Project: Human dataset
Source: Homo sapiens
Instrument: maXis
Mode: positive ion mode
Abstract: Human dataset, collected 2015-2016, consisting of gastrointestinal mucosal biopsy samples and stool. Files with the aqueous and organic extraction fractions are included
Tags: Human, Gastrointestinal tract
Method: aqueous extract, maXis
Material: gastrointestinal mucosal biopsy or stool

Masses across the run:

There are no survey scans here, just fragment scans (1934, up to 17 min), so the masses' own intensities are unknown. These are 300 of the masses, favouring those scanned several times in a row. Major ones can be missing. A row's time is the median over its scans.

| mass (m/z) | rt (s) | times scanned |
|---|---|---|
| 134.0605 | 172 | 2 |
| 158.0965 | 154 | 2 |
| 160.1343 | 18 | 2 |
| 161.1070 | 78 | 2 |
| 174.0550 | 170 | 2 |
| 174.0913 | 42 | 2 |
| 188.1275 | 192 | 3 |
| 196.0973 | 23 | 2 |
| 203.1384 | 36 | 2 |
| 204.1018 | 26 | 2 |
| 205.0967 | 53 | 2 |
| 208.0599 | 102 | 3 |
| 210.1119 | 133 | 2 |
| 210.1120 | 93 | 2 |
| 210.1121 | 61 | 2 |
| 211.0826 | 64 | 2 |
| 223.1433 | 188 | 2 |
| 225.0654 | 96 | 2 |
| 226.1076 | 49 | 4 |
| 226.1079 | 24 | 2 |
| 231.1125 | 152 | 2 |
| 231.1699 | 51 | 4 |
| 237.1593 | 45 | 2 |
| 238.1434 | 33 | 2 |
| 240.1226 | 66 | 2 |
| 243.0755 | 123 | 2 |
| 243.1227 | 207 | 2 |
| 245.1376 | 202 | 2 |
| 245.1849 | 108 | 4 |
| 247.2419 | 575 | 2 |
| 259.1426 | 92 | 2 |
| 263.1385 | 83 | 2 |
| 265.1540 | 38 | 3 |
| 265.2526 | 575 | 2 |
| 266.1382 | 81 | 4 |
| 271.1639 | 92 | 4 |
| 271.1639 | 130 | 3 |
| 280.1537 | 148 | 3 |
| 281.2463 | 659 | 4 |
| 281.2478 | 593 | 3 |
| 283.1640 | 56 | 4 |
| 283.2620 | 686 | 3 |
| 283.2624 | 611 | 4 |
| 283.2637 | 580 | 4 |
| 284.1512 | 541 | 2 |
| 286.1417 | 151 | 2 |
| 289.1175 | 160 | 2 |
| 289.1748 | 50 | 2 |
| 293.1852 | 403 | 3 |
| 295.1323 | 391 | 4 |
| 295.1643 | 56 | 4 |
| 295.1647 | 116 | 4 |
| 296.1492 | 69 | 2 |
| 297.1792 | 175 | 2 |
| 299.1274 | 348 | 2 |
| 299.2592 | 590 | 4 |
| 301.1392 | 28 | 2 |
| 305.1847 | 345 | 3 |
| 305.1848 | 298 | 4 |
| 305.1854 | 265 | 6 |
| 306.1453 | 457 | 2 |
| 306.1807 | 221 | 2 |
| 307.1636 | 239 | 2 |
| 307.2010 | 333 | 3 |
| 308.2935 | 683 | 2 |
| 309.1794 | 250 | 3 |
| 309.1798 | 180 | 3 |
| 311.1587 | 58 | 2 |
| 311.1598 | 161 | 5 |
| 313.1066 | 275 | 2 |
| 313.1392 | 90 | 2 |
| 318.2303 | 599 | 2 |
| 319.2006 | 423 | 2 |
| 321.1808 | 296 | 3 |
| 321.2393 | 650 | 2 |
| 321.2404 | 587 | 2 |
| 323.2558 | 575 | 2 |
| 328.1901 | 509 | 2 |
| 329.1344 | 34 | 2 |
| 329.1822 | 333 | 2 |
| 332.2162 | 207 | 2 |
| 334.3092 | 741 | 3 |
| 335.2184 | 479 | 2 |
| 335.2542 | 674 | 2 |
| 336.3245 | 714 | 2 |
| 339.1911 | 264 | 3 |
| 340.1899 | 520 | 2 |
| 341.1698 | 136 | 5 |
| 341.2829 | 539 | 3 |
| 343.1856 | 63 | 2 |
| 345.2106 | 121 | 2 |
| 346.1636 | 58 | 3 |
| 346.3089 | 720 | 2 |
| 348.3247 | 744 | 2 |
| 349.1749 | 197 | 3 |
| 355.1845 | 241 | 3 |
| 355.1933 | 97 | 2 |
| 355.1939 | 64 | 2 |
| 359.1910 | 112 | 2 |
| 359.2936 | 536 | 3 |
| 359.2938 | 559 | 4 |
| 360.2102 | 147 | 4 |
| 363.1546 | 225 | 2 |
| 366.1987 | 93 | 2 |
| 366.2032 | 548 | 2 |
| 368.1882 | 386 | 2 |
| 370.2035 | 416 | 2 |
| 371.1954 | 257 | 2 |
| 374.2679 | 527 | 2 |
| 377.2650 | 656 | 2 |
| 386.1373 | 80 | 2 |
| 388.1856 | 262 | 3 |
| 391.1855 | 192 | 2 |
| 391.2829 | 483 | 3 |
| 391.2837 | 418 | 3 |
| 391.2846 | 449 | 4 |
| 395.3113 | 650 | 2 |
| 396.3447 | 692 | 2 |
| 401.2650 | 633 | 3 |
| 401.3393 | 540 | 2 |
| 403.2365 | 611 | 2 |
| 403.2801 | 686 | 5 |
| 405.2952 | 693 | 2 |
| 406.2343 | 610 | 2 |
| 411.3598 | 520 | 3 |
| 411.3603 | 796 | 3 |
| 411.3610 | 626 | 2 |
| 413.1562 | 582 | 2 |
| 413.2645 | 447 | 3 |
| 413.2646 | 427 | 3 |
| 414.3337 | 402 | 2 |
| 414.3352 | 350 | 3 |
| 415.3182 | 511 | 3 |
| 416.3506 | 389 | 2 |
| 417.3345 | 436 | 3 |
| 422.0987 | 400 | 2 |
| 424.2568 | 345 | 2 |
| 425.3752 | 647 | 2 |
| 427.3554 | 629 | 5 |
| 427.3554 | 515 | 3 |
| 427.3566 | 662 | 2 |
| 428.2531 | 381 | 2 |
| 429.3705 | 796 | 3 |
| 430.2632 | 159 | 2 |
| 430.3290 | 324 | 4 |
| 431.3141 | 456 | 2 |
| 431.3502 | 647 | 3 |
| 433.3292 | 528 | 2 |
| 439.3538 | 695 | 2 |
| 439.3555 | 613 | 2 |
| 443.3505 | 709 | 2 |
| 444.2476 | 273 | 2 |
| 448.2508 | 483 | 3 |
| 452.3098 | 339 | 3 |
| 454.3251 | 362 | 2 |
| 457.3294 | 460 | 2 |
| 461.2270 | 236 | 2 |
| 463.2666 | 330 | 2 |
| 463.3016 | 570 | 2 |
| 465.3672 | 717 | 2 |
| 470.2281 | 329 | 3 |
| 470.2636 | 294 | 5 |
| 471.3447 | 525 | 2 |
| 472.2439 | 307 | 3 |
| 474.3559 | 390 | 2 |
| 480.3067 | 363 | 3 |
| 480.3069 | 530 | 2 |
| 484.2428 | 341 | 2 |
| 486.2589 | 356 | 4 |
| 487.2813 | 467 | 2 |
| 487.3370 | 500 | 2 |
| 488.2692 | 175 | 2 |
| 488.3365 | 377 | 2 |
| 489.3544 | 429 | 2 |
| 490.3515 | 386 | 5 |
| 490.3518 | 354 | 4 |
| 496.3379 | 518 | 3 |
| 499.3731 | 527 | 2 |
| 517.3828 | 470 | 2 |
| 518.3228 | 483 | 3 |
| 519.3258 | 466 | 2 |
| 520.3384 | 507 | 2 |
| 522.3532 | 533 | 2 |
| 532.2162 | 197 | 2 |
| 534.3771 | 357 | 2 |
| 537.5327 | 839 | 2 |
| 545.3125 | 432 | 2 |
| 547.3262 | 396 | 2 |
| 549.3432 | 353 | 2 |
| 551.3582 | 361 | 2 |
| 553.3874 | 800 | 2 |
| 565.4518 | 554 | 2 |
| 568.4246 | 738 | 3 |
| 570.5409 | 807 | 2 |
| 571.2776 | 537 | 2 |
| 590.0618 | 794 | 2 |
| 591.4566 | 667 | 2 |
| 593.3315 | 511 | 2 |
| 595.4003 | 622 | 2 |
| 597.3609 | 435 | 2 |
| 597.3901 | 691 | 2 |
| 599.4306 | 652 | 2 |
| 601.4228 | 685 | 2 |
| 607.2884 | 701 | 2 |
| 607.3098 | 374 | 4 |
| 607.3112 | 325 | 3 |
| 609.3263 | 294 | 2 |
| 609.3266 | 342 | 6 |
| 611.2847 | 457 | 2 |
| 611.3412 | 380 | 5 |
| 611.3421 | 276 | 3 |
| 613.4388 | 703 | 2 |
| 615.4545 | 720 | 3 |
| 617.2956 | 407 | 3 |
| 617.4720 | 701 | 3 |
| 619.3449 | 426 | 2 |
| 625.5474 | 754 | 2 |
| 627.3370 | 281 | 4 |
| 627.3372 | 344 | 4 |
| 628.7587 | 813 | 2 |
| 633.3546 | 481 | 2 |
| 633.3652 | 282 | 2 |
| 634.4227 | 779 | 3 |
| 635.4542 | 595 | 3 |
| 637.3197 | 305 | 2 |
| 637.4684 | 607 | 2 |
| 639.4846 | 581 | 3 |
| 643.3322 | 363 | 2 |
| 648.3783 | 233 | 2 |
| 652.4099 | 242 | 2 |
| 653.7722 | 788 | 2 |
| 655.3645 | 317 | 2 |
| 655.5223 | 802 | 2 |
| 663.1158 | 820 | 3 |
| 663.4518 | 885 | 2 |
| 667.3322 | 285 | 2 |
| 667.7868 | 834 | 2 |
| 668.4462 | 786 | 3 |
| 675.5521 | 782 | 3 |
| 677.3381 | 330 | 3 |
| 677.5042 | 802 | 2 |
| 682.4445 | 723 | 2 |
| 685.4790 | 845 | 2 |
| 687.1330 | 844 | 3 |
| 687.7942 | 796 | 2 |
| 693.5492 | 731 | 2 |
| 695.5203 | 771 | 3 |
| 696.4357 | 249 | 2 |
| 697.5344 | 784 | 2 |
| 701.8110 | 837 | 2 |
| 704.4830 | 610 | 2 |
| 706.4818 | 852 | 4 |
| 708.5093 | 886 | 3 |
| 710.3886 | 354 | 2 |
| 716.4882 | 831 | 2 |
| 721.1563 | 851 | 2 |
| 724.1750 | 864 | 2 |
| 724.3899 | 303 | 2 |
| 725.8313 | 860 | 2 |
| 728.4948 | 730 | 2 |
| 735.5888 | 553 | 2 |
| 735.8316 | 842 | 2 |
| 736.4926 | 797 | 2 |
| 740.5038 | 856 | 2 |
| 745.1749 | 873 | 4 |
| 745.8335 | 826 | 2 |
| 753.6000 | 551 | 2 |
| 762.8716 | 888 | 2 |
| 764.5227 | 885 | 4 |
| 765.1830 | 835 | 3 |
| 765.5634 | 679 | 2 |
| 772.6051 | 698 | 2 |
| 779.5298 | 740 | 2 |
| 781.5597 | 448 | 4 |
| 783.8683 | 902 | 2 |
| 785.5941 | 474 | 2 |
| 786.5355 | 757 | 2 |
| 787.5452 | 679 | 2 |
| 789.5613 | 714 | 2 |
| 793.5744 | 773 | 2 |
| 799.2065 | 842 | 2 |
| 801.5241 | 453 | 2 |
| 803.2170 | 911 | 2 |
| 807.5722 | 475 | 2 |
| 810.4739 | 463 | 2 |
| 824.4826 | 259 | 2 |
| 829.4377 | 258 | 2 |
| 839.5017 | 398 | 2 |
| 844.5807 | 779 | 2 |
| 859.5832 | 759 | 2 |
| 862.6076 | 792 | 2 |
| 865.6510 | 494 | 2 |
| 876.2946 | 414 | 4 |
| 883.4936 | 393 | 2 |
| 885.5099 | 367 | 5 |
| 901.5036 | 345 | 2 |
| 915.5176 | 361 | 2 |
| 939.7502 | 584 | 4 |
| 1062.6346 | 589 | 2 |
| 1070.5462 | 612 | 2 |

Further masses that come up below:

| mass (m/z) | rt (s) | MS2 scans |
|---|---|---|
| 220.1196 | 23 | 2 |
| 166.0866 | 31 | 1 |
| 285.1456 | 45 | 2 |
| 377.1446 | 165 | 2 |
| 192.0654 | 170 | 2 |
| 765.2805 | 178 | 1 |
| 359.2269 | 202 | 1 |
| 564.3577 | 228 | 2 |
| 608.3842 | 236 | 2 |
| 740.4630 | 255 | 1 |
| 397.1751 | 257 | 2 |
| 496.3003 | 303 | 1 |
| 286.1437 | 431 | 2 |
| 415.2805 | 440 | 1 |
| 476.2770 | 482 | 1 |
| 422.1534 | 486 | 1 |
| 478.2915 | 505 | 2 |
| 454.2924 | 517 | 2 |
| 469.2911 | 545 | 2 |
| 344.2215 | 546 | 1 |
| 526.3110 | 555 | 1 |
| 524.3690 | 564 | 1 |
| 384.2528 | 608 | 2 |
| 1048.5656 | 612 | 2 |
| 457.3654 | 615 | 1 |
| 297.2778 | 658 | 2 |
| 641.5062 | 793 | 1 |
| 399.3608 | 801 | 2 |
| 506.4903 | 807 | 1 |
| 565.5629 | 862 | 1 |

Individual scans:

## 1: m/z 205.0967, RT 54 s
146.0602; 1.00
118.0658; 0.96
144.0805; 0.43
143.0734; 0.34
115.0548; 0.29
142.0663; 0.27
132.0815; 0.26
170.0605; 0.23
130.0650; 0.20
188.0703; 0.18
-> Tryptophan, C11H12N2O2, [M+H]+, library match (level 2). SMILES NC(Cc1c[nH]c2ccccc12)C(=O)O.
Fragment ions:
- 188.0703 C11H10NO2+ (NH3 lost)
- 170.0605 C11H8NO+ (H2O + NH3 lost)
- 146.0602 C9H8NO+ (C2H5NO lost)
- 144.0805 C10H10N+ (CH3NO2 lost)
- 143.0734 C10H9N+•
- 132.0815 C9H10N+ (*Cc1c[nH]c2ccccc12)
- 130.0650 C9H8N+ indolylmethyl (quinolinium)
- 118.0658 C8H8N+ (*c1c[nH]c2ccccc12)
- 115.0548 C9H7+ (C2H6N2O2 lost)

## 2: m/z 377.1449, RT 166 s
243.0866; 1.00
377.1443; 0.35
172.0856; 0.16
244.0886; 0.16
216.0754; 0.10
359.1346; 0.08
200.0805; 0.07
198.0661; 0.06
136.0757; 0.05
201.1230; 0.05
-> Formula C17H20N4O6, ion [M+H]+. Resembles Riboflavin (Cc1cc2nc3c(=O)[nH]c(=O)nc-3n(CC(O)C(O)C(O)CO)c2cc1C) but not peak for peak; possibly an isomer.
Fragment ions:
- 377.1443 C17H21N4O6+ (precursor)
- 359.1346 C17H19N4O5+ (H2O lost)
- 198.0661 C11H8N3O+

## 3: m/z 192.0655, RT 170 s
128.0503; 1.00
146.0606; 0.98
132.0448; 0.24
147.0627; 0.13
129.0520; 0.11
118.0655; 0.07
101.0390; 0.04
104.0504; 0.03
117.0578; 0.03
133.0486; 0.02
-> (2-oxo-2,3-dihydro-1H-indol-3-yl)acetic acid, C10H9NO3, [M+H]+, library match (level 2). SMILES O=C(O)CC1C(O)=Nc2ccccc21.
Fragment ions:
- 146.0606 C9H8NO+ (CH2O2 lost)
- 132.0448 C8H6NO+ (*C1C(O)=Nc2ccccc21)
- 128.0503 C9H6N+ (CH2O2 + H2O lost)
- 118.0655 C8H8N+ (C2H2O3 lost)
- 104.0504 C7H6N+ (C3H4O3 lost)
- 101.0390 C8H5+ (C2H5NO3 lost)

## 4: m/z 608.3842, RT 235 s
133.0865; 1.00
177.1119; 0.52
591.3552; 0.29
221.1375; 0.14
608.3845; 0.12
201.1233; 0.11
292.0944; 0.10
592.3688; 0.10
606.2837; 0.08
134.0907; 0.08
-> HO-PEG13-OH, OCCOCCOCCOCCOCCOCCOCCOCCOCCOCCOCCOCCOCCO; C26H54O14, [M+NH4]+. No standard was run. This scan alone may not settle the call. Confidence 0.93.
Fragment ions:
- 608.3845 C26H58NO14+ (precursor)
- 292.0944 C15H16O6+•
- 221.1375 C10H21O5+ (*CCOCCOCCOCCOCCO)
- 177.1119 C8H17O4+ (*CCOCCOCCOCCO)
- 133.0865 C6H13O3+ (*CCOCCOCCO)
Possible structures for C26H54O14 [M+NH4]+ (probability):
- HO-PEG13-OH, OCCOCCOCCOCCOCCOCCOCCOCCOCCOCCOCCOCCOCCO (0.93)
- not listed (0.07)

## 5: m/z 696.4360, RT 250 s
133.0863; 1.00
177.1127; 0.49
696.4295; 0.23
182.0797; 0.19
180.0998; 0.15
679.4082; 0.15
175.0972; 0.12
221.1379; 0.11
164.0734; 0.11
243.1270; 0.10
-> HO-PEG15-OH, OCCOCCOCCOCCOCCOCCOCCOCCOCCOCCOCCOCCOCCOCCOCCO; C30H62O16, [M+NH4]+. No standard was run. Confidence 1.00.
Fragment ions:
- 696.4295 C30H66NO16+ (precursor)
- 679.4082 C30H63O16+ (NH3 lost)
- 221.1379 C10H21O5+ (*CCOCCOCCOCCOCCO)
- 177.1127 C8H17O4+ (*CCOCCOCCOCCO)
- 175.0972 C8H15O4+
- 133.0863 C6H13O3+ (*CCOCCOCCO)
Possible structures for C30H62O16 [M+NH4]+ (probability):
- HO-PEG15-OH, OCCOCCOCCOCCOCCOCCOCCOCCOCCOCCOCCOCCOCCOCCOCCO (1.00)
- not listed (0.00)

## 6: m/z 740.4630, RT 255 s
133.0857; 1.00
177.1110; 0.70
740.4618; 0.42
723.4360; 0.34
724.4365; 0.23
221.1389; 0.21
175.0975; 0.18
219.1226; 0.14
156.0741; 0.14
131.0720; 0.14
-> HO-PEG16-OH, OCCOCCOCCOCCOCCOCCOCCOCCOCCOCCOCCOCCOCCOCCOCCOCCO; C32H66O17, [M+NH4]+. No standard was run.

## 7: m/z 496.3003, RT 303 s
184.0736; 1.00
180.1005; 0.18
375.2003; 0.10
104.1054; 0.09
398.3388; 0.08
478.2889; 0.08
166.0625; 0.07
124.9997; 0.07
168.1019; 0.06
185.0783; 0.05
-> A weak lead: PC 15:0, C23H46NO8P, [M+H]+. This scan alone may not settle the call. Confidence 0.52.
Fragment ions:
- 184.0736 C5H15NO4P+
- 168.1019 C9H14NO2+
- 166.0625 C5H13NO3P+
- 124.9997 C2H6O4P+

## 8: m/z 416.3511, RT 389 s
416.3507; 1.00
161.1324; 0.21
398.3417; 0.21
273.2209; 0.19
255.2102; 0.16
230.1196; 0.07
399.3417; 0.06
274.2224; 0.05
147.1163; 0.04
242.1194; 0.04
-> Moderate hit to Tomatidine, CC1CCC2(NC1)OC1CC3C4CCC5CC(O)CCC5(C)C4CCC3(C)C1C2C; C27H45NO2 as [M+H]+. The formula is firmer than the structure.
Fragment ions:
- 416.3507 C27H46NO2+ (precursor)
- 398.3417 C27H44NO+ (H2O lost)
- 273.2209 C19H29O+
- 255.2102 C19H27+
- 161.1324 C12H17+
- 147.1163 C11H15+

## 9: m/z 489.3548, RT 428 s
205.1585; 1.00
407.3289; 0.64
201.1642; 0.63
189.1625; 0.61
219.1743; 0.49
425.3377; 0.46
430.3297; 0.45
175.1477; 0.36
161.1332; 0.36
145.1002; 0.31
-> Likely euscaphic acid, CC1CCC2(C(=O)O)CCC3(C)C(=CCC4C5(C)CC(O)C(O)C(C)(C)C5CCC43C)C2C1(C)O or a close isomer (C30H48O5, [M+H]+). Confidence 0.88.
Fragment ions:
- 407.3289 C29H43O+
- 219.1743 C15H23O+
- 205.1585 C14H21O+
- 201.1642 C15H21+
- 175.1477 C13H19+
- 161.1332 C12H17+
- 145.1002 C11H13+
Possible structures for C30H48O5 [M+H]+ (probability):
- euscaphic acid, CC1CCC2(C(=O)O)CCC3(C)C(=CCC4C5(C)CC(O)C(O)C(C)(C)C5CCC43C)C2C1(C)O (0.35)
- arjunic acid, CC1(C)CCC2(C(=O)O)CCC3(C)C(=CCC4C5(C)CC(O)C(O)C(C)(C)C5CCC43C)C2C1O (0.07)
- CC(C(=O)O)C1(O)CCC2C3=CCC4C5(C)CC(O)C(O)C(C)(C)C5CCC4(C)C3(C)CCC21C (0.04)
- CC1(C)CCC2(C(=O)O)CCC3(C)C(=CCC4C5(C)CC(O)C(O)C(C)(C)C5CCC43C)C2(O)C1 (0.04)
- not listed (0.50)

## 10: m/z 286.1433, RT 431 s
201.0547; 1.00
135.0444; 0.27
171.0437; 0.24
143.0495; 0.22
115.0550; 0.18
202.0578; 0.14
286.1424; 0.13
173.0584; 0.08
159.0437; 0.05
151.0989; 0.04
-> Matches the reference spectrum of Piperine. Formula C17H19NO3, ion [M+H]+, structure O=C(C=CC=Cc1ccc2c(c1)OCO2)N1CCCCC1.
Fragment ions:
- 286.1424 C17H20NO3+ (precursor)
- 201.0547 C12H9O3+ (*C(=O)C=CC=Cc1ccc2c(c1)OCO2)
- 171.0437 C11H7O2+
- 159.0437 C10H7O2+
- 143.0495 C10H7O+
- 135.0444 C8H7O2+
- 115.0550 C9H7+

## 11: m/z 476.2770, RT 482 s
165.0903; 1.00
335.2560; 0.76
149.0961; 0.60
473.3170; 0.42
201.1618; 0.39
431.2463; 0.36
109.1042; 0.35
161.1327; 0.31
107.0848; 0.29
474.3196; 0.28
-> lysophosphatidylethanolamine; LPE 18:3; C23H42NO7P; [M+H]+.
Fragment ions:
- 165.0903 C10H13O2+
- 161.1327 C12H17+
- 149.0961 C10H13O+
- 107.0848 C8H11+

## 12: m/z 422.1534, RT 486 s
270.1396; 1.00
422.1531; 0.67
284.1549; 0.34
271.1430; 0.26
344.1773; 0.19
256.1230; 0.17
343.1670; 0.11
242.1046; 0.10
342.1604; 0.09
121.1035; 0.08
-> [M+H]+ of C20H24FN3O4S; a weak lead is CC(C)c1nc(N(C)S(C)(=O)=O)nc(-c2ccc(F)cc2)c1C=CC1OCCO1 or something close to it. Confidence 0.52.
Fragment ions:
- 422.1531 C20H25FN3O4S+ (precursor)
- 344.1773 C19H23FN3O2+ (CH2O2S lost)
- 343.1670 C19H23N2O4+ (CH2FNS lost)
- 342.1604 C19H21FN3O2+ (CH4O2S lost)
- 284.1549 C17H19FN3+
- 270.1396 C16H17FN3+
- 256.1230 C15H15FN3+
- 242.1046 C14H14N2O2+•

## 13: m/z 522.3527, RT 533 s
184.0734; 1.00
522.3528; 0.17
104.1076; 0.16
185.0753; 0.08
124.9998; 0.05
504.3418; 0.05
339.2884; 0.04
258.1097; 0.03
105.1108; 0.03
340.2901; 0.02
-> Lipid: LPC 18:1 (C26H52NO7P, [M+H]+).
Fragment ions:
- 522.3528 C26H53NO7P+ (precursor)
- 184.0734 C5H15NO4P+
- 124.9998 C2H6O4P+
- 104.1076 C5H14NO+

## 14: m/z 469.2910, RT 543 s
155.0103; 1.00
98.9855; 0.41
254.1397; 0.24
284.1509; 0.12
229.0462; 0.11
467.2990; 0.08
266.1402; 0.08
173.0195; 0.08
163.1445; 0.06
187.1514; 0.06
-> A weak lead: LPG O-16:1, C22H45O8P, [M+H]+. This scan alone may not settle the call. Confidence 0.54.
Fragment ions:
- 229.0462 C6H14O7P+
- 155.0103 C3H8O5P+

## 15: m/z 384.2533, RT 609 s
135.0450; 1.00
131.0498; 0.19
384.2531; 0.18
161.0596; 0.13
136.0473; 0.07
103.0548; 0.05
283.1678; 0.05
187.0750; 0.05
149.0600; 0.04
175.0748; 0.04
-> Putatively guineensine (C24H33NO3, [M+H]+): CC(C)CNC(=O)C=CC=CCCCCCCC=Cc1ccc2c(c1)OCO2 Chain isomers are possible.
Fragment ions:
- 384.2531 C24H34NO3+ (precursor)
- 283.1678 C19H23O2+
- 187.0750 C12H11O2+
- 175.0748 C11H11O2+
- 161.0596 C10H9O2+
- 149.0600 C9H9O2+
- 131.0498 C9H7O+
- 103.0548 C8H7+

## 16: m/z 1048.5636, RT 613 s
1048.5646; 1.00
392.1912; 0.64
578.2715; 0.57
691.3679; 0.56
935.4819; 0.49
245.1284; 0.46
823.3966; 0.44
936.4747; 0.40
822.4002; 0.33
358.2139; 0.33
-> [M+H]+ of C57H77N9O8S; a weak lead is CCC(C)C1NC(=O)C(Cc2c[nH]c3ccccc23)NC(=O)C(Cc2ccccc2)NC(=O)C(Cc2ccccc2)NC(=O)C2CCCN2C(=O)C(CC(C)C)NC(=O)C(CC(C)C)NC(=O)C(CCSC)NC1=O or something close to it. This scan alone may not settle the call. Confidence 0.51.
Fragment ions:
- 1048.5646 C57H78N9O8S+ (precursor)
- 935.4819 C51H67N8O7S+
Possible structures for C57H77N9O8S [M+H]+ (probability):
- CCC(C)C1NC(=O)C(Cc2c[nH]c3ccccc23)NC(=O)C(Cc2ccccc2)NC(=O)C(Cc2ccccc2)NC(=O)C2CCCN2C(=O)C(CC(C)C)NC(=O)C(CC(C)C)NC(=O)C(CCSC)NC1=O (0.13)
- CCC(C)C1NC(=O)C(Cc2c[nH]c3ccccc23)NC(=O)C(Cc2ccccc2)NC(=O)C(Cc2ccccc2)NC(=O)C2CCCN2C(=O)C(C(C)CC)NC(=O)C(C(C)CC)NC(=O)C(CCSC)NC1=O (in silico) (0.06)
- not listed (0.81)

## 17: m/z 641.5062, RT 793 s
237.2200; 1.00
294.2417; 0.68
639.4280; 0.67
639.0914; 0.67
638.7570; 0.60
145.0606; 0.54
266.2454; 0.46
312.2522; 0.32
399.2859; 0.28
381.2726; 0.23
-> [M+H]+ of C36H68N2O7; a weak lead is CCCCCCCCCCCC(=O)OC(CCCCCCCCCC)CCCCCCCC(=O)NCC(=O)NC(CO)C(=O)O or something close to it. Confidence 0.52. Class: Carboxylic acids and derivatives.
Fragment ions:
- 399.2859 C21H39N2O5+
- 312.2522 C18H34NO3+
- 294.2417 C18H32NO2+
- 237.2200 C16H29O+
- 145.0606 C5H9N2O3+

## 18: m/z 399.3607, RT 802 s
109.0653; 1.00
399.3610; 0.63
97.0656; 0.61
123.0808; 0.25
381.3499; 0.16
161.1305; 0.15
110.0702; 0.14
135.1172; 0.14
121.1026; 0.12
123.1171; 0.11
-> Tentatively campest-4-en-3-one, CC(C)C(C)CCC(C)C1CCC2C3CCC4=CC(=O)CCC4(C)C3CCC12C (C28H46O, [M+H]+). Confidence 0.65. Class: Steroids and steroid derivatives.
Fragment ions:
- 399.3610 C28H47O+ (precursor)
- 381.3499 C28H45+ (H2O lost)
- 135.1172 C10H15+
- 123.1171 C9H15+
- 123.0808 C8H11O+
- 109.0653 C7H9O+
- 97.0656 C6H9O+
Possible structures for C28H46O [M+H]+ (probability):
- campest-4-en-3-one, CC(C)C(C)CCC(C)C1CCC2C3CCC4=CC(=O)CCC4(C)C3CCC12C (0.65)
- CCC(C)CCCC(C)C1CCC2C3CCC4=CC(=O)CCC4(C)C3CCC12C (0.03)
- not listed (0.32)

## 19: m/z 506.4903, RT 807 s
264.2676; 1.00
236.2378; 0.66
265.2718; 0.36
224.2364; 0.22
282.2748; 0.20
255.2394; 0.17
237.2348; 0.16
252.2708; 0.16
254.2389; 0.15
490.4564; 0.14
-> Cer 33:1;O2, C33H65NO3, [M+H-H2O]+; ceramide by its class-specific fragments. Sum composition; the individual chains are not resolved.
Fragment ions:
- 264.2676 C18H34N+
- 236.2378 C16H30N+
- 224.2364 C15H30N+

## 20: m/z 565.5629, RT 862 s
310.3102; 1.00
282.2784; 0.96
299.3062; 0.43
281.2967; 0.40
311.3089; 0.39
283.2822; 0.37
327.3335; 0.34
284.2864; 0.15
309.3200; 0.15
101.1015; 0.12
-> Likely N-[2-(hexadecanoylamino)ethyl]octadecanamide, CCCCCCCCCCCCCCCCCC(=O)NCCNC(=O)CCCCCCCCCCCCCCC or a close isomer (C36H72N2O2, [M+H]+). Confidence 0.72. Class: Fatty Acyls. This scan alone may not settle the call.
Fragment ions:
- 310.3102 C20H40NO+
- 299.3062 C18H39N2O+
- 282.2784 C18H36NO+

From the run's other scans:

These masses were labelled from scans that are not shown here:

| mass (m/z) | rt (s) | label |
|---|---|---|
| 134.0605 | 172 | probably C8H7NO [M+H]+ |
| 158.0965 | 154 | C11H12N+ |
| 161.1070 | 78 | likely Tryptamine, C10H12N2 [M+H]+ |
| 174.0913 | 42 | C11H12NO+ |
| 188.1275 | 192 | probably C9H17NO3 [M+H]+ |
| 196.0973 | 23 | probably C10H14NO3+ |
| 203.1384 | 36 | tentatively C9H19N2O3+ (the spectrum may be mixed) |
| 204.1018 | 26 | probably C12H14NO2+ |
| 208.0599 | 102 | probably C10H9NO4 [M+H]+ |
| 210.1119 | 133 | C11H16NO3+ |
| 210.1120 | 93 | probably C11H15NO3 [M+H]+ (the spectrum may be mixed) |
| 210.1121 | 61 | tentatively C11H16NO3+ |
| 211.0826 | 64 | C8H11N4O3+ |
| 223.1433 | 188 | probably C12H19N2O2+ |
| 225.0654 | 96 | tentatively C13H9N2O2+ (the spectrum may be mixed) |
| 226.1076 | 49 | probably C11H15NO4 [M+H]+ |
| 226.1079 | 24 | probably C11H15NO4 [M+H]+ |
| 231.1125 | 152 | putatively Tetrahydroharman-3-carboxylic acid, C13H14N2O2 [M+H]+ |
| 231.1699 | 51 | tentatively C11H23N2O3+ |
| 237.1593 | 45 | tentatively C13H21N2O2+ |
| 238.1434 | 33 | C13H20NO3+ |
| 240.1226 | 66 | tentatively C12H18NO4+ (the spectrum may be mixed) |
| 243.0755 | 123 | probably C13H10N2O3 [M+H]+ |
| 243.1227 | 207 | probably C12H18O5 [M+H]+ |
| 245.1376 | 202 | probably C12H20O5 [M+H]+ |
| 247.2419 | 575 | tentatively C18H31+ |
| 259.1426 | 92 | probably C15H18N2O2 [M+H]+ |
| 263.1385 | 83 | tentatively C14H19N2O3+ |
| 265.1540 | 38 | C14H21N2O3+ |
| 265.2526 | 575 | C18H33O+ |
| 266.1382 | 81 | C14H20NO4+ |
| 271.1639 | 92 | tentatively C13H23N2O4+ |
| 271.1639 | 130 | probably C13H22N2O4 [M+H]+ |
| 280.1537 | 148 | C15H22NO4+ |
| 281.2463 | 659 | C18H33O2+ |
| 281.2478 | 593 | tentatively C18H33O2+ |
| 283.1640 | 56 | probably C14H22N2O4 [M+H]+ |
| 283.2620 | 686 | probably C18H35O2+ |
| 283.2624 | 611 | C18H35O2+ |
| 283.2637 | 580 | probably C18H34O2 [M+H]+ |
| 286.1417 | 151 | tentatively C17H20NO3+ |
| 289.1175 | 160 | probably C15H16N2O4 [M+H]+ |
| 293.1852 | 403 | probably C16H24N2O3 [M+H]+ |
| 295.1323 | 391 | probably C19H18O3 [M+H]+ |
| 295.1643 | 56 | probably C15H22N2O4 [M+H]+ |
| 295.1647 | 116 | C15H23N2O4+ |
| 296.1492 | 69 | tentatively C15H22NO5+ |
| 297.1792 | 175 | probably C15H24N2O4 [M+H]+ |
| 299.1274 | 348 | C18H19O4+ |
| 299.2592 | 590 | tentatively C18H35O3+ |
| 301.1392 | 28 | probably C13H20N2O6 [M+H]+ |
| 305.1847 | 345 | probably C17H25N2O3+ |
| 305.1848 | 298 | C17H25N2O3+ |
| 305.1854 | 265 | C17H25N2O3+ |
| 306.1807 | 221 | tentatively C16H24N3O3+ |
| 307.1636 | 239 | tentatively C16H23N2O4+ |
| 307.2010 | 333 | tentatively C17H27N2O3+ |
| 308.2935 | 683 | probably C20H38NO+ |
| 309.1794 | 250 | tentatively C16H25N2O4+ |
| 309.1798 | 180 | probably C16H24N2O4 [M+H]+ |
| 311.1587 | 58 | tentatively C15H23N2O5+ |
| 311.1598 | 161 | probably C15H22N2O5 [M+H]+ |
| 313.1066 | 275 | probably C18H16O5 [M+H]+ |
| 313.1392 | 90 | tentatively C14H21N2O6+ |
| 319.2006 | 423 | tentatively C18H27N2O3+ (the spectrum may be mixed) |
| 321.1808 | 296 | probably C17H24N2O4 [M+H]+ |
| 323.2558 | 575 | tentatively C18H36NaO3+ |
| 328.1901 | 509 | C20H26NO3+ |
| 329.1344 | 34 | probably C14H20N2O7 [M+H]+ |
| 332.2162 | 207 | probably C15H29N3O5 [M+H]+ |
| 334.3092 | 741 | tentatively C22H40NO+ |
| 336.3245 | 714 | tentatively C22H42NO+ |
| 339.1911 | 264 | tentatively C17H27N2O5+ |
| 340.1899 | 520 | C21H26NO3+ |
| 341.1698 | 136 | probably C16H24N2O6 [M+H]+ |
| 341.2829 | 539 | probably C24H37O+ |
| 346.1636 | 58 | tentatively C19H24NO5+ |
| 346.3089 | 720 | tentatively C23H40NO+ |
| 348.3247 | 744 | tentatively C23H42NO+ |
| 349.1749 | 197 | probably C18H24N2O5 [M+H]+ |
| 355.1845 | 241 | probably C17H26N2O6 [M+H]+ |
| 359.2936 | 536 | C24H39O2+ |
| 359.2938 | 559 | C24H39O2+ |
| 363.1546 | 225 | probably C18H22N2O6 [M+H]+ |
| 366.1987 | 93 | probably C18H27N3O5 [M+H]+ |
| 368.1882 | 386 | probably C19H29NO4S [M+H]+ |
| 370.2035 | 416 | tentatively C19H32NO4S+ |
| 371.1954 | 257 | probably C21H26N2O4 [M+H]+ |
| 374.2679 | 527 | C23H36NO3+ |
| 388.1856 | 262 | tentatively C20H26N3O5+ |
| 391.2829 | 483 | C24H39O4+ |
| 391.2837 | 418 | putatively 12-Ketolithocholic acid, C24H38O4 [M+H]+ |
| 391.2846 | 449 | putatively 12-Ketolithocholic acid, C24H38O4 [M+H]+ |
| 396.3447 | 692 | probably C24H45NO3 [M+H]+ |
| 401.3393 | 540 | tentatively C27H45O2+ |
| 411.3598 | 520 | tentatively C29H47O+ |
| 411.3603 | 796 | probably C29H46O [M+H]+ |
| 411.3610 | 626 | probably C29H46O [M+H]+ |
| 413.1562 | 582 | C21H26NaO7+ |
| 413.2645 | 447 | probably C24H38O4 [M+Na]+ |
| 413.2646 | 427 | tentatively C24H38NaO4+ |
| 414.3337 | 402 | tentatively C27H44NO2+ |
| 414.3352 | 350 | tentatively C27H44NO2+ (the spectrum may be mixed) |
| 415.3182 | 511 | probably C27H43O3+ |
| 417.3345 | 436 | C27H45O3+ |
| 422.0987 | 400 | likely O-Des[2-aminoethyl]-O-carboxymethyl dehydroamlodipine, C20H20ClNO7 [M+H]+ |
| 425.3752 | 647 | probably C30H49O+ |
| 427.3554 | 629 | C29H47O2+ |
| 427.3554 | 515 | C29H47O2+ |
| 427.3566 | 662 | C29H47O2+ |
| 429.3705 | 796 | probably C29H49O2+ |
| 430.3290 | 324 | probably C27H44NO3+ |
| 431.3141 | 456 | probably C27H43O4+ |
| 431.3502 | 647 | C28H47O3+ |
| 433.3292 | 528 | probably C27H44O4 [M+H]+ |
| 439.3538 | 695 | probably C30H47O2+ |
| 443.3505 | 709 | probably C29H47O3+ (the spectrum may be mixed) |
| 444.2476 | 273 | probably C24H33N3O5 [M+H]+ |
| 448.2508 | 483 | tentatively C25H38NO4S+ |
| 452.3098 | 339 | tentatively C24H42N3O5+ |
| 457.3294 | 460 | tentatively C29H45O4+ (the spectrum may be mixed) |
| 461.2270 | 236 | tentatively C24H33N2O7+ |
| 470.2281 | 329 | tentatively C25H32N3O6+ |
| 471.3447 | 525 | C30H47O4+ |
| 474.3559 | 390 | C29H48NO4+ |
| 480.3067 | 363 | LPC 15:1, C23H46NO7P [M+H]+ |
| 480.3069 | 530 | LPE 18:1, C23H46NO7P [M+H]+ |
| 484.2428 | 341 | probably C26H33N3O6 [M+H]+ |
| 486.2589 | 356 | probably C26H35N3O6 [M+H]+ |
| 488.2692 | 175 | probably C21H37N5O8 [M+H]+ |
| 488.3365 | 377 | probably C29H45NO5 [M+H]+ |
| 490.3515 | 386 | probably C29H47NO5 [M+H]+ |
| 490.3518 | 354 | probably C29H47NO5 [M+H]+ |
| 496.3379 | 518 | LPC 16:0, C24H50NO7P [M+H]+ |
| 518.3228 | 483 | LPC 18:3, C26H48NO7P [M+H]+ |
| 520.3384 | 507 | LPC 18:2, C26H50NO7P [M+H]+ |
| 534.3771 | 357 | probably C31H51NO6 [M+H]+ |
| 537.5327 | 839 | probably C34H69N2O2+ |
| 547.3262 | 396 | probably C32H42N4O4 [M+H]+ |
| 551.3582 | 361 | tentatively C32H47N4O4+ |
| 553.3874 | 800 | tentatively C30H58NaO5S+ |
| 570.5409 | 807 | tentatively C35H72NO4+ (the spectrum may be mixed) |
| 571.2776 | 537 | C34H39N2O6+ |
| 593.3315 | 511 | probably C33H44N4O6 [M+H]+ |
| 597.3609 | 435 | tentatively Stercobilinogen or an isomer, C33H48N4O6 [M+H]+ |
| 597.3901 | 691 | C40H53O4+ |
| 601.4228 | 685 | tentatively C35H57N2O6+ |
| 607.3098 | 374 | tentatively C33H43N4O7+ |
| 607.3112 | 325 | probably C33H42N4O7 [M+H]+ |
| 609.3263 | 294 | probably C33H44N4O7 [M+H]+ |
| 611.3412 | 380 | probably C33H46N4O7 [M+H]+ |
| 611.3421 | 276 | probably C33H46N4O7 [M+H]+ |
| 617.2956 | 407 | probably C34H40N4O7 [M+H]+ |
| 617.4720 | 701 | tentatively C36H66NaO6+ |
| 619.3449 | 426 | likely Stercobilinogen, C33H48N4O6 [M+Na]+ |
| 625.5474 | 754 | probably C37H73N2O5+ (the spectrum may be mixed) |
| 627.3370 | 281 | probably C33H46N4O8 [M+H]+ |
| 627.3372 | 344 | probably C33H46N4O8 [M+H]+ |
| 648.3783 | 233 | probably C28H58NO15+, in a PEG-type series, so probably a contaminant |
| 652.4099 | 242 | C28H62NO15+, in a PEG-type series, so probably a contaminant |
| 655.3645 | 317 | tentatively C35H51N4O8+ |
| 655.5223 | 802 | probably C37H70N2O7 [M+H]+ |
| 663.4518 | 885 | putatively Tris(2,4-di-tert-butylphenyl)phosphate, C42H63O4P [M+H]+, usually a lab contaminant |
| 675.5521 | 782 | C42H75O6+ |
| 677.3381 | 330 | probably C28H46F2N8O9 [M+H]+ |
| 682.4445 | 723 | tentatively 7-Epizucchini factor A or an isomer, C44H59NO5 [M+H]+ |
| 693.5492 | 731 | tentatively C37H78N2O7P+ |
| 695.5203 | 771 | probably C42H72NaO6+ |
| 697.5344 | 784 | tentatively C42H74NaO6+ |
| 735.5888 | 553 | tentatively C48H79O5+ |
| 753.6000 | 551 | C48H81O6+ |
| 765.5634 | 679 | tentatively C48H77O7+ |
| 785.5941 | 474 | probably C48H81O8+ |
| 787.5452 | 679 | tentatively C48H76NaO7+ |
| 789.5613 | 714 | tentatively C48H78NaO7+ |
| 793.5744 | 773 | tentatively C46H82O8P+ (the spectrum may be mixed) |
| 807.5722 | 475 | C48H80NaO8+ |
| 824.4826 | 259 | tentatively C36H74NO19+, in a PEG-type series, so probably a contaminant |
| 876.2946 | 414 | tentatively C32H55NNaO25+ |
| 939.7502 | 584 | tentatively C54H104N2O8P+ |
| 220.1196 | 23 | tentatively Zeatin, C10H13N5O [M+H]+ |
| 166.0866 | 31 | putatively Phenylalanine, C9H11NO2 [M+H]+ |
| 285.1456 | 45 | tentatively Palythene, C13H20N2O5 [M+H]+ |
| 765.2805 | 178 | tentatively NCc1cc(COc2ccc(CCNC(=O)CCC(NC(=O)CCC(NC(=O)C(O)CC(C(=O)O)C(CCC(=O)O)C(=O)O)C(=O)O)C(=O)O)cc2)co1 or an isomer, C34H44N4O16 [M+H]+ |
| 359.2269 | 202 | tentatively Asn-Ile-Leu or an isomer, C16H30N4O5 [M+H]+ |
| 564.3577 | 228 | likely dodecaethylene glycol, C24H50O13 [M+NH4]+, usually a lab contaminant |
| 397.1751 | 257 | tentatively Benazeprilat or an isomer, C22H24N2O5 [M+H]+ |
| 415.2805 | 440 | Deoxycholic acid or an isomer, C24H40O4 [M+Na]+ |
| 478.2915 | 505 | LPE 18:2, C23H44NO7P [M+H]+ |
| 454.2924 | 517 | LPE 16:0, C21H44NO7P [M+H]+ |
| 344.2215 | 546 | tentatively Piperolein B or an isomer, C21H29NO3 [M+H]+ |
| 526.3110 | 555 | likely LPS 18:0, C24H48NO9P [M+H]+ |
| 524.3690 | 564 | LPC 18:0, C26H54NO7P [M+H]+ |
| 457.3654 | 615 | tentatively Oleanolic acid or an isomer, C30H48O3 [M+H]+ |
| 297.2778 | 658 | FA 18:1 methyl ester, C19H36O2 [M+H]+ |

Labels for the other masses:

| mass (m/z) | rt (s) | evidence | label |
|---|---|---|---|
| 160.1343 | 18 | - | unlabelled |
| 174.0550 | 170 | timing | probably [M+H-H2O]+ of the molecule that gives 192.0654 (putatively (2-oxo-2,3-dihydro-1H-indol-3-yl)acetic acid) |
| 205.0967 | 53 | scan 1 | putatively Tryptophan, C11H12N2O2 [M+H]+ |
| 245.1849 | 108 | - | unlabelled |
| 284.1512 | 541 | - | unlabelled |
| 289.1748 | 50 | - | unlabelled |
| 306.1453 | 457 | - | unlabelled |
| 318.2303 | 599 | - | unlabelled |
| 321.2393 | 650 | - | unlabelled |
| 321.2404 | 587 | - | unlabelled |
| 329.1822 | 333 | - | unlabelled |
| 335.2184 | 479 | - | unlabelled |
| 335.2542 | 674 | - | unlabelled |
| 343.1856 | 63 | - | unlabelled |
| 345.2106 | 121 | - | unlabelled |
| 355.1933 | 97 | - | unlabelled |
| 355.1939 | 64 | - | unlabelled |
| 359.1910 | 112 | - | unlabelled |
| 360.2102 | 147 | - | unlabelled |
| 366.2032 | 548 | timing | probably [M+Na]+ of the molecule that gives 344.2215 (tentatively Piperolein B or an isomer) |
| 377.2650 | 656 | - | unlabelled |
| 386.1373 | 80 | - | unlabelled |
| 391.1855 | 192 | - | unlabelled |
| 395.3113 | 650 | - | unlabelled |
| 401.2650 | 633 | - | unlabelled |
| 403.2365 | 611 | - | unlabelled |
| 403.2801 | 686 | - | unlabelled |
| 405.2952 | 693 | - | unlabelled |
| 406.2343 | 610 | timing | probably [M+Na]+ of the molecule that gives 384.2528 (putatively guineensine or an isomer) |
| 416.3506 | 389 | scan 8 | tentatively Tomatidine or an isomer, C27H45NO2 [M+H]+ |
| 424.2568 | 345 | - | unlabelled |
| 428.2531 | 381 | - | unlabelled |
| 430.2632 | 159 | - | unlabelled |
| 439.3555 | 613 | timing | probably [M+H-H2O]+ of the molecule that gives 457.3654 (tentatively Oleanolic acid or an isomer) |
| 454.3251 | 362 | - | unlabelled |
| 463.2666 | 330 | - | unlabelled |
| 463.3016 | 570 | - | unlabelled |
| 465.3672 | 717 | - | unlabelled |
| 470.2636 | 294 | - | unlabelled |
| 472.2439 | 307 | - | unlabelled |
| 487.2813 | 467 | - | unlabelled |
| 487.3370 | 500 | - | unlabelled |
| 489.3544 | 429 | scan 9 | likely euscaphic acid or an isomer, C30H48O5 [M+H]+ |
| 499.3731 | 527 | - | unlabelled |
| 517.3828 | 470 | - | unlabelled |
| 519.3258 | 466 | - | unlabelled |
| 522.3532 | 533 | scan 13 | LPC 18:1, C26H52NO7P [M+H]+ |
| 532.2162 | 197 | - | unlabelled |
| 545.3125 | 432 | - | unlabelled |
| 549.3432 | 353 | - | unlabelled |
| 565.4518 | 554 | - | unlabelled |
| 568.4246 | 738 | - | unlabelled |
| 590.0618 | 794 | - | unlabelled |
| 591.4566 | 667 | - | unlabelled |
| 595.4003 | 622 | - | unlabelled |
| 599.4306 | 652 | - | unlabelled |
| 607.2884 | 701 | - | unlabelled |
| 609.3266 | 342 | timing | probably [M+H-H2O]+ of the molecule that gives 627.3372 (C33H46N4O8) |
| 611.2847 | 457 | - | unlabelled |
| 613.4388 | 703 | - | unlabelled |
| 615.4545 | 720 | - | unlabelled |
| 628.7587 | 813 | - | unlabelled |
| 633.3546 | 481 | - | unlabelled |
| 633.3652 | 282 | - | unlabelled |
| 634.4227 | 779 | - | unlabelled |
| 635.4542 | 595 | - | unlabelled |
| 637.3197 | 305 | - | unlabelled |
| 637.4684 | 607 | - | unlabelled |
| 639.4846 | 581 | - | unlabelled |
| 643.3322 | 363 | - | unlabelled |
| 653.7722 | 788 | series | probably a PEG-type polymer or detergent, in a series 44.026 Da apart in neutral mass |
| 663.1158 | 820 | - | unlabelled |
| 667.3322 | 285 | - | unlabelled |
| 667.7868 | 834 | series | probably a PEG-type polymer or detergent, in a series 44.026 Da apart in neutral mass |
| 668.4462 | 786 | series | probably a PEG-type polymer or detergent, in a series 44.026 Da apart in neutral mass |
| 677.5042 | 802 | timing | probably [M+Na]+ of the molecule that gives 655.5223 (C37H70N2O7) |
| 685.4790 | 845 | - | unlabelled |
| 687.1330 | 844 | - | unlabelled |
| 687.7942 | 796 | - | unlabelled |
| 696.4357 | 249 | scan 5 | HO-PEG15-OH, C30H62O16 [M+NH4]+, usually a lab contaminant |
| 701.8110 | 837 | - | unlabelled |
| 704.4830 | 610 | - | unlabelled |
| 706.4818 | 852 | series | probably a PEG-type polymer or detergent, in a series 44.026 Da apart in neutral mass |
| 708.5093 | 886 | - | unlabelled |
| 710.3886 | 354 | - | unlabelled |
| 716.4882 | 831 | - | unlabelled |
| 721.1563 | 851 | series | probably a PEG-type polymer or detergent, in a series 44.026 Da apart in neutral mass |
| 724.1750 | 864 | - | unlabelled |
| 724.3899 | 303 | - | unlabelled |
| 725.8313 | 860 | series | probably a PEG-type polymer or detergent, in a series 44.026 Da apart in neutral mass |
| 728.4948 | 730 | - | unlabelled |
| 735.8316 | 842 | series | probably a PEG-type polymer or detergent, in a series 44.026 Da apart in neutral mass |
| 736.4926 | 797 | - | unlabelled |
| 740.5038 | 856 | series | probably a PEG-type polymer or detergent, in a series 44.026 Da apart in neutral mass |
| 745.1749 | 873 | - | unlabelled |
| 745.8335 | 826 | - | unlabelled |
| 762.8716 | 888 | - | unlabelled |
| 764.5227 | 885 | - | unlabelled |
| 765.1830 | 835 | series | probably a PEG-type polymer or detergent, in a series 44.026 Da apart in neutral mass |
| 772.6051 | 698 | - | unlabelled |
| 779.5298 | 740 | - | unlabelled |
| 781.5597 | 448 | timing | probably [2M+H]+ of the molecule that gives 391.2846 (putatively 12-Ketolithocholic acid) |
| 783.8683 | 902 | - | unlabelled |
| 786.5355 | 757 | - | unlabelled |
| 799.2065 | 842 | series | probably a PEG-type polymer or detergent, in a series 44.026 Da apart in neutral mass |
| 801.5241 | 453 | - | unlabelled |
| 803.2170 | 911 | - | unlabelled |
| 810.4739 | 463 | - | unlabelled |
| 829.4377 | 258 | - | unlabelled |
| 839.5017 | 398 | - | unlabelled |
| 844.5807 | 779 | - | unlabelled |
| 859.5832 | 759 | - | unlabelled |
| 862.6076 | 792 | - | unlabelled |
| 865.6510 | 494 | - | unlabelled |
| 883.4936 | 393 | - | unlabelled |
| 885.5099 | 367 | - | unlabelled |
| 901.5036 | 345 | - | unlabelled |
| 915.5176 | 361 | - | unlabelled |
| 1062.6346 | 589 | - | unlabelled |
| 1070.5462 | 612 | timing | probably [M+Na]+ of the molecule that gives 1048.5656 (C57H77N9O8S) |
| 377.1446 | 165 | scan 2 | tentatively Riboflavin or an isomer, C17H20N4O6 [M+H]+ |
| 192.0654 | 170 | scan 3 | putatively (2-oxo-2,3-dihydro-1H-indol-3-yl)acetic acid, C10H9NO3 [M+H]+ |
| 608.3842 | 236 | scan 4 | likely HO-PEG13-OH, C26H54O14 [M+NH4]+, usually a lab contaminant |
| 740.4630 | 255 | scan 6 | likely HO-PEG16-OH, C32H66O17 [M+NH4]+, usually a lab contaminant |
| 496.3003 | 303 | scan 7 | tentatively PC 15:0, C23H46NO8P [M+H]+ |
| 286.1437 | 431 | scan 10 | putatively Piperine, C17H19NO3 [M+H]+ |
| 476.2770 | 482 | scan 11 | LPE 18:3, C23H42NO7P [M+H]+ |
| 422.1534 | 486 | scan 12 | tentatively CC(C)c1nc(N(C)S(C)(=O)=O)nc(-c2ccc(F)cc2)c1C=CC1OCCO1 or an isomer, C20H24FN3O4S [M+H]+ |
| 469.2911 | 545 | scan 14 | tentatively LPG O-16:1, C22H45O8P [M+H]+ |
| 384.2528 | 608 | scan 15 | putatively guineensine or an isomer, C24H33NO3 [M+H]+ |
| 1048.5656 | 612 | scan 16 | tentatively CCC(C)C1NC(=O)C(Cc2c[nH]c3ccccc23)NC(=O)C(Cc2ccccc2)NC(=O)C(Cc2ccccc2)NC(=O)C2CCCN2C(=O)C(CC(C)C)NC(=O)C(CC(C)C)NC(=O)C(CCSC)NC1=O or an isomer, C57H77N9O8S [M+H]+ |
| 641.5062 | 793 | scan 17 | tentatively CCCCCCCCCCCC(=O)OC(CCCCCCCCCC)CCCCCCCC(=O)NCC(=O)NC(CO)C(=O)O or an isomer, C36H68N2O7 [M+H]+ |
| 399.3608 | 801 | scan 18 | tentatively campest-4-en-3-one, C28H46O [M+H]+ |
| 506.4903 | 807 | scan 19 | Cer 33:1;O2, C33H65NO3 [M+H-H2O]+ |
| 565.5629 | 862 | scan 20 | likely N-[2-(hexadecanoylamino)ethyl]octadecanamide or an isomer, C36H72N2O2 [M+H]+, usually a lab contaminant |

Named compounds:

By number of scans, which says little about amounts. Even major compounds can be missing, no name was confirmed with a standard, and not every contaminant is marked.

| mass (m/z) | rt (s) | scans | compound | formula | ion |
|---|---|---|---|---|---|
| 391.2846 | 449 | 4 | putatively 12-Ketolithocholic acid | C24H38O4 | [M+H]+ |
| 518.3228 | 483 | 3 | LPC 18:3 | C26H48NO7P | [M+H]+ |
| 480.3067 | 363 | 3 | LPC 15:1 | C23H46NO7P | [M+H]+ |
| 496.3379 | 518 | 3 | LPC 16:0 | C24H50NO7P | [M+H]+ |
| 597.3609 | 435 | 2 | tentatively Stercobilinogen or an isomer | C33H48N4O6 | [M+H]+ |
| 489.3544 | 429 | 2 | likely euscaphic acid or an isomer | C30H48O5 | [M+H]+ |
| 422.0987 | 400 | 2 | likely O-Des[2-aminoethyl]-O-carboxymethyl dehydroamlodipine | C20H20ClNO7 | [M+H]+ |
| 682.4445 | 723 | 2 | tentatively 7-Epizucchini factor A or an isomer | C44H59NO5 | [M+H]+ |
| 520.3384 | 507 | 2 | LPC 18:2 | C26H50NO7P | [M+H]+ |
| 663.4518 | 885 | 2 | putatively Tris(2,4-di-tert-butylphenyl)phosphate, usually a lab contaminant | C42H63O4P | [M+H]+ |
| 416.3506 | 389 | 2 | tentatively Tomatidine or an isomer | C27H45NO2 | [M+H]+ |
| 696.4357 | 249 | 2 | HO-PEG15-OH, usually a lab contaminant | C30H62O16 | [M+NH4]+ |
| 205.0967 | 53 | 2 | putatively Tryptophan | C11H12N2O2 | [M+H]+ |
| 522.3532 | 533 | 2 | LPC 18:1 | C26H52NO7P | [M+H]+ |
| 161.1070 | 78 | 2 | likely Tryptamine | C10H12N2 | [M+H]+ |
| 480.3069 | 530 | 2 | LPE 18:1 | C23H46NO7P | [M+H]+ |
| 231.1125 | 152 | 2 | putatively Tetrahydroharman-3-carboxylic acid | C13H14N2O2 | [M+H]+ |
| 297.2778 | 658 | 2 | FA 18:1 methyl ester | C19H36O2 | [M+H]+ |
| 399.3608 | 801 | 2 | tentatively campest-4-en-3-one | C28H46O | [M+H]+ |
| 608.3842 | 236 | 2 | likely HO-PEG13-OH, usually a lab contaminant | C26H54O14 | [M+NH4]+ |
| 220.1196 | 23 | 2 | tentatively Zeatin | C10H13N5O | [M+H]+ |
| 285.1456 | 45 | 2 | tentatively Palythene | C13H20N2O5 | [M+H]+ |
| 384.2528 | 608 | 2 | putatively guineensine or an isomer | C24H33NO3 | [M+H]+ |
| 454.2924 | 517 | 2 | LPE 16:0 | C21H44NO7P | [M+H]+ |
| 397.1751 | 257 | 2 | tentatively Benazeprilat or an isomer | C22H24N2O5 | [M+H]+ |
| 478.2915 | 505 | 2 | LPE 18:2 | C23H44NO7P | [M+H]+ |
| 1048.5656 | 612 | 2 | tentatively CCC(C)C1NC(=O)C(Cc2c[nH]c3ccccc23)NC(=O)C(Cc2ccccc2)NC(=O)C(Cc2ccccc2)NC(=O)C2CCCN2C(=O)C(CC(C)C)NC(=O)C(CC(C)C)NC(=O)C(CCSC)NC1=O or an isomer | C57H77N9O8S | [M+H]+ |
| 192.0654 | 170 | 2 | putatively (2-oxo-2,3-dihydro-1H-indol-3-yl)acetic acid | C10H9NO3 | [M+H]+ |
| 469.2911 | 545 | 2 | tentatively LPG O-16:1 | C22H45O8P | [M+H]+ |
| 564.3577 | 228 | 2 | likely dodecaethylene glycol, usually a lab contaminant | C24H50O13 | [M+NH4]+ |
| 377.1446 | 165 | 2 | tentatively Riboflavin or an isomer | C17H20N4O6 | [M+H]+ |
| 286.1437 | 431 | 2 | putatively Piperine | C17H19NO3 | [M+H]+ |
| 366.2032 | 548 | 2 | tentatively Piperolein B or an isomer | C21H29NO3 | probably [M+Na]+ |
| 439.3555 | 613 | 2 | tentatively Oleanolic acid or an isomer | C30H48O3 | probably [M+H-H2O]+ |
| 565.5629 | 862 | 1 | likely N-[2-(hexadecanoylamino)ethyl]octadecanamide or an isomer, usually a lab contaminant | C36H72N2O2 | [M+H]+ |
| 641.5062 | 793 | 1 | tentatively CCCCCCCCCCCC(=O)OC(CCCCCCCCCC)CCCCCCCC(=O)NCC(=O)NC(CO)C(=O)O or an isomer | C36H68N2O7 | [M+H]+ |
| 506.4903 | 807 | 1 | Cer 33:1;O2 | C33H65NO3 | [M+H-H2O]+ |
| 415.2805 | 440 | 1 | Deoxycholic acid or an isomer | C24H40O4 | [M+Na]+ |
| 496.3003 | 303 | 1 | tentatively PC 15:0 | C23H46NO8P | [M+H]+ |
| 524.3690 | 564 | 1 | LPC 18:0 | C26H54NO7P | [M+H]+ |
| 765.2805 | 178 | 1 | tentatively NCc1cc(COc2ccc(CCNC(=O)CCC(NC(=O)CCC(NC(=O)C(O)CC(C(=O)O)C(CCC(=O)O)C(=O)O)C(=O)O)C(=O)O)cc2)co1 or an isomer | C34H44N4O16 | [M+H]+ |
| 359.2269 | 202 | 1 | tentatively Asn-Ile-Leu or an isomer | C16H30N4O5 | [M+H]+ |
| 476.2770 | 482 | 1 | LPE 18:3 | C23H42NO7P | [M+H]+ |
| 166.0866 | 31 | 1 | putatively Phenylalanine | C9H11NO2 | [M+H]+ |
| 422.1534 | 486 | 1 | tentatively CC(C)c1nc(N(C)S(C)(=O)=O)nc(-c2ccc(F)cc2)c1C=CC1OCCO1 or an isomer | C20H24FN3O4S | [M+H]+ |
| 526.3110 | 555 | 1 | likely LPS 18:0 | C24H48NO9P | [M+H]+ |
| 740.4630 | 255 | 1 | likely HO-PEG16-OH, usually a lab contaminant | C32H66O17 | [M+NH4]+ |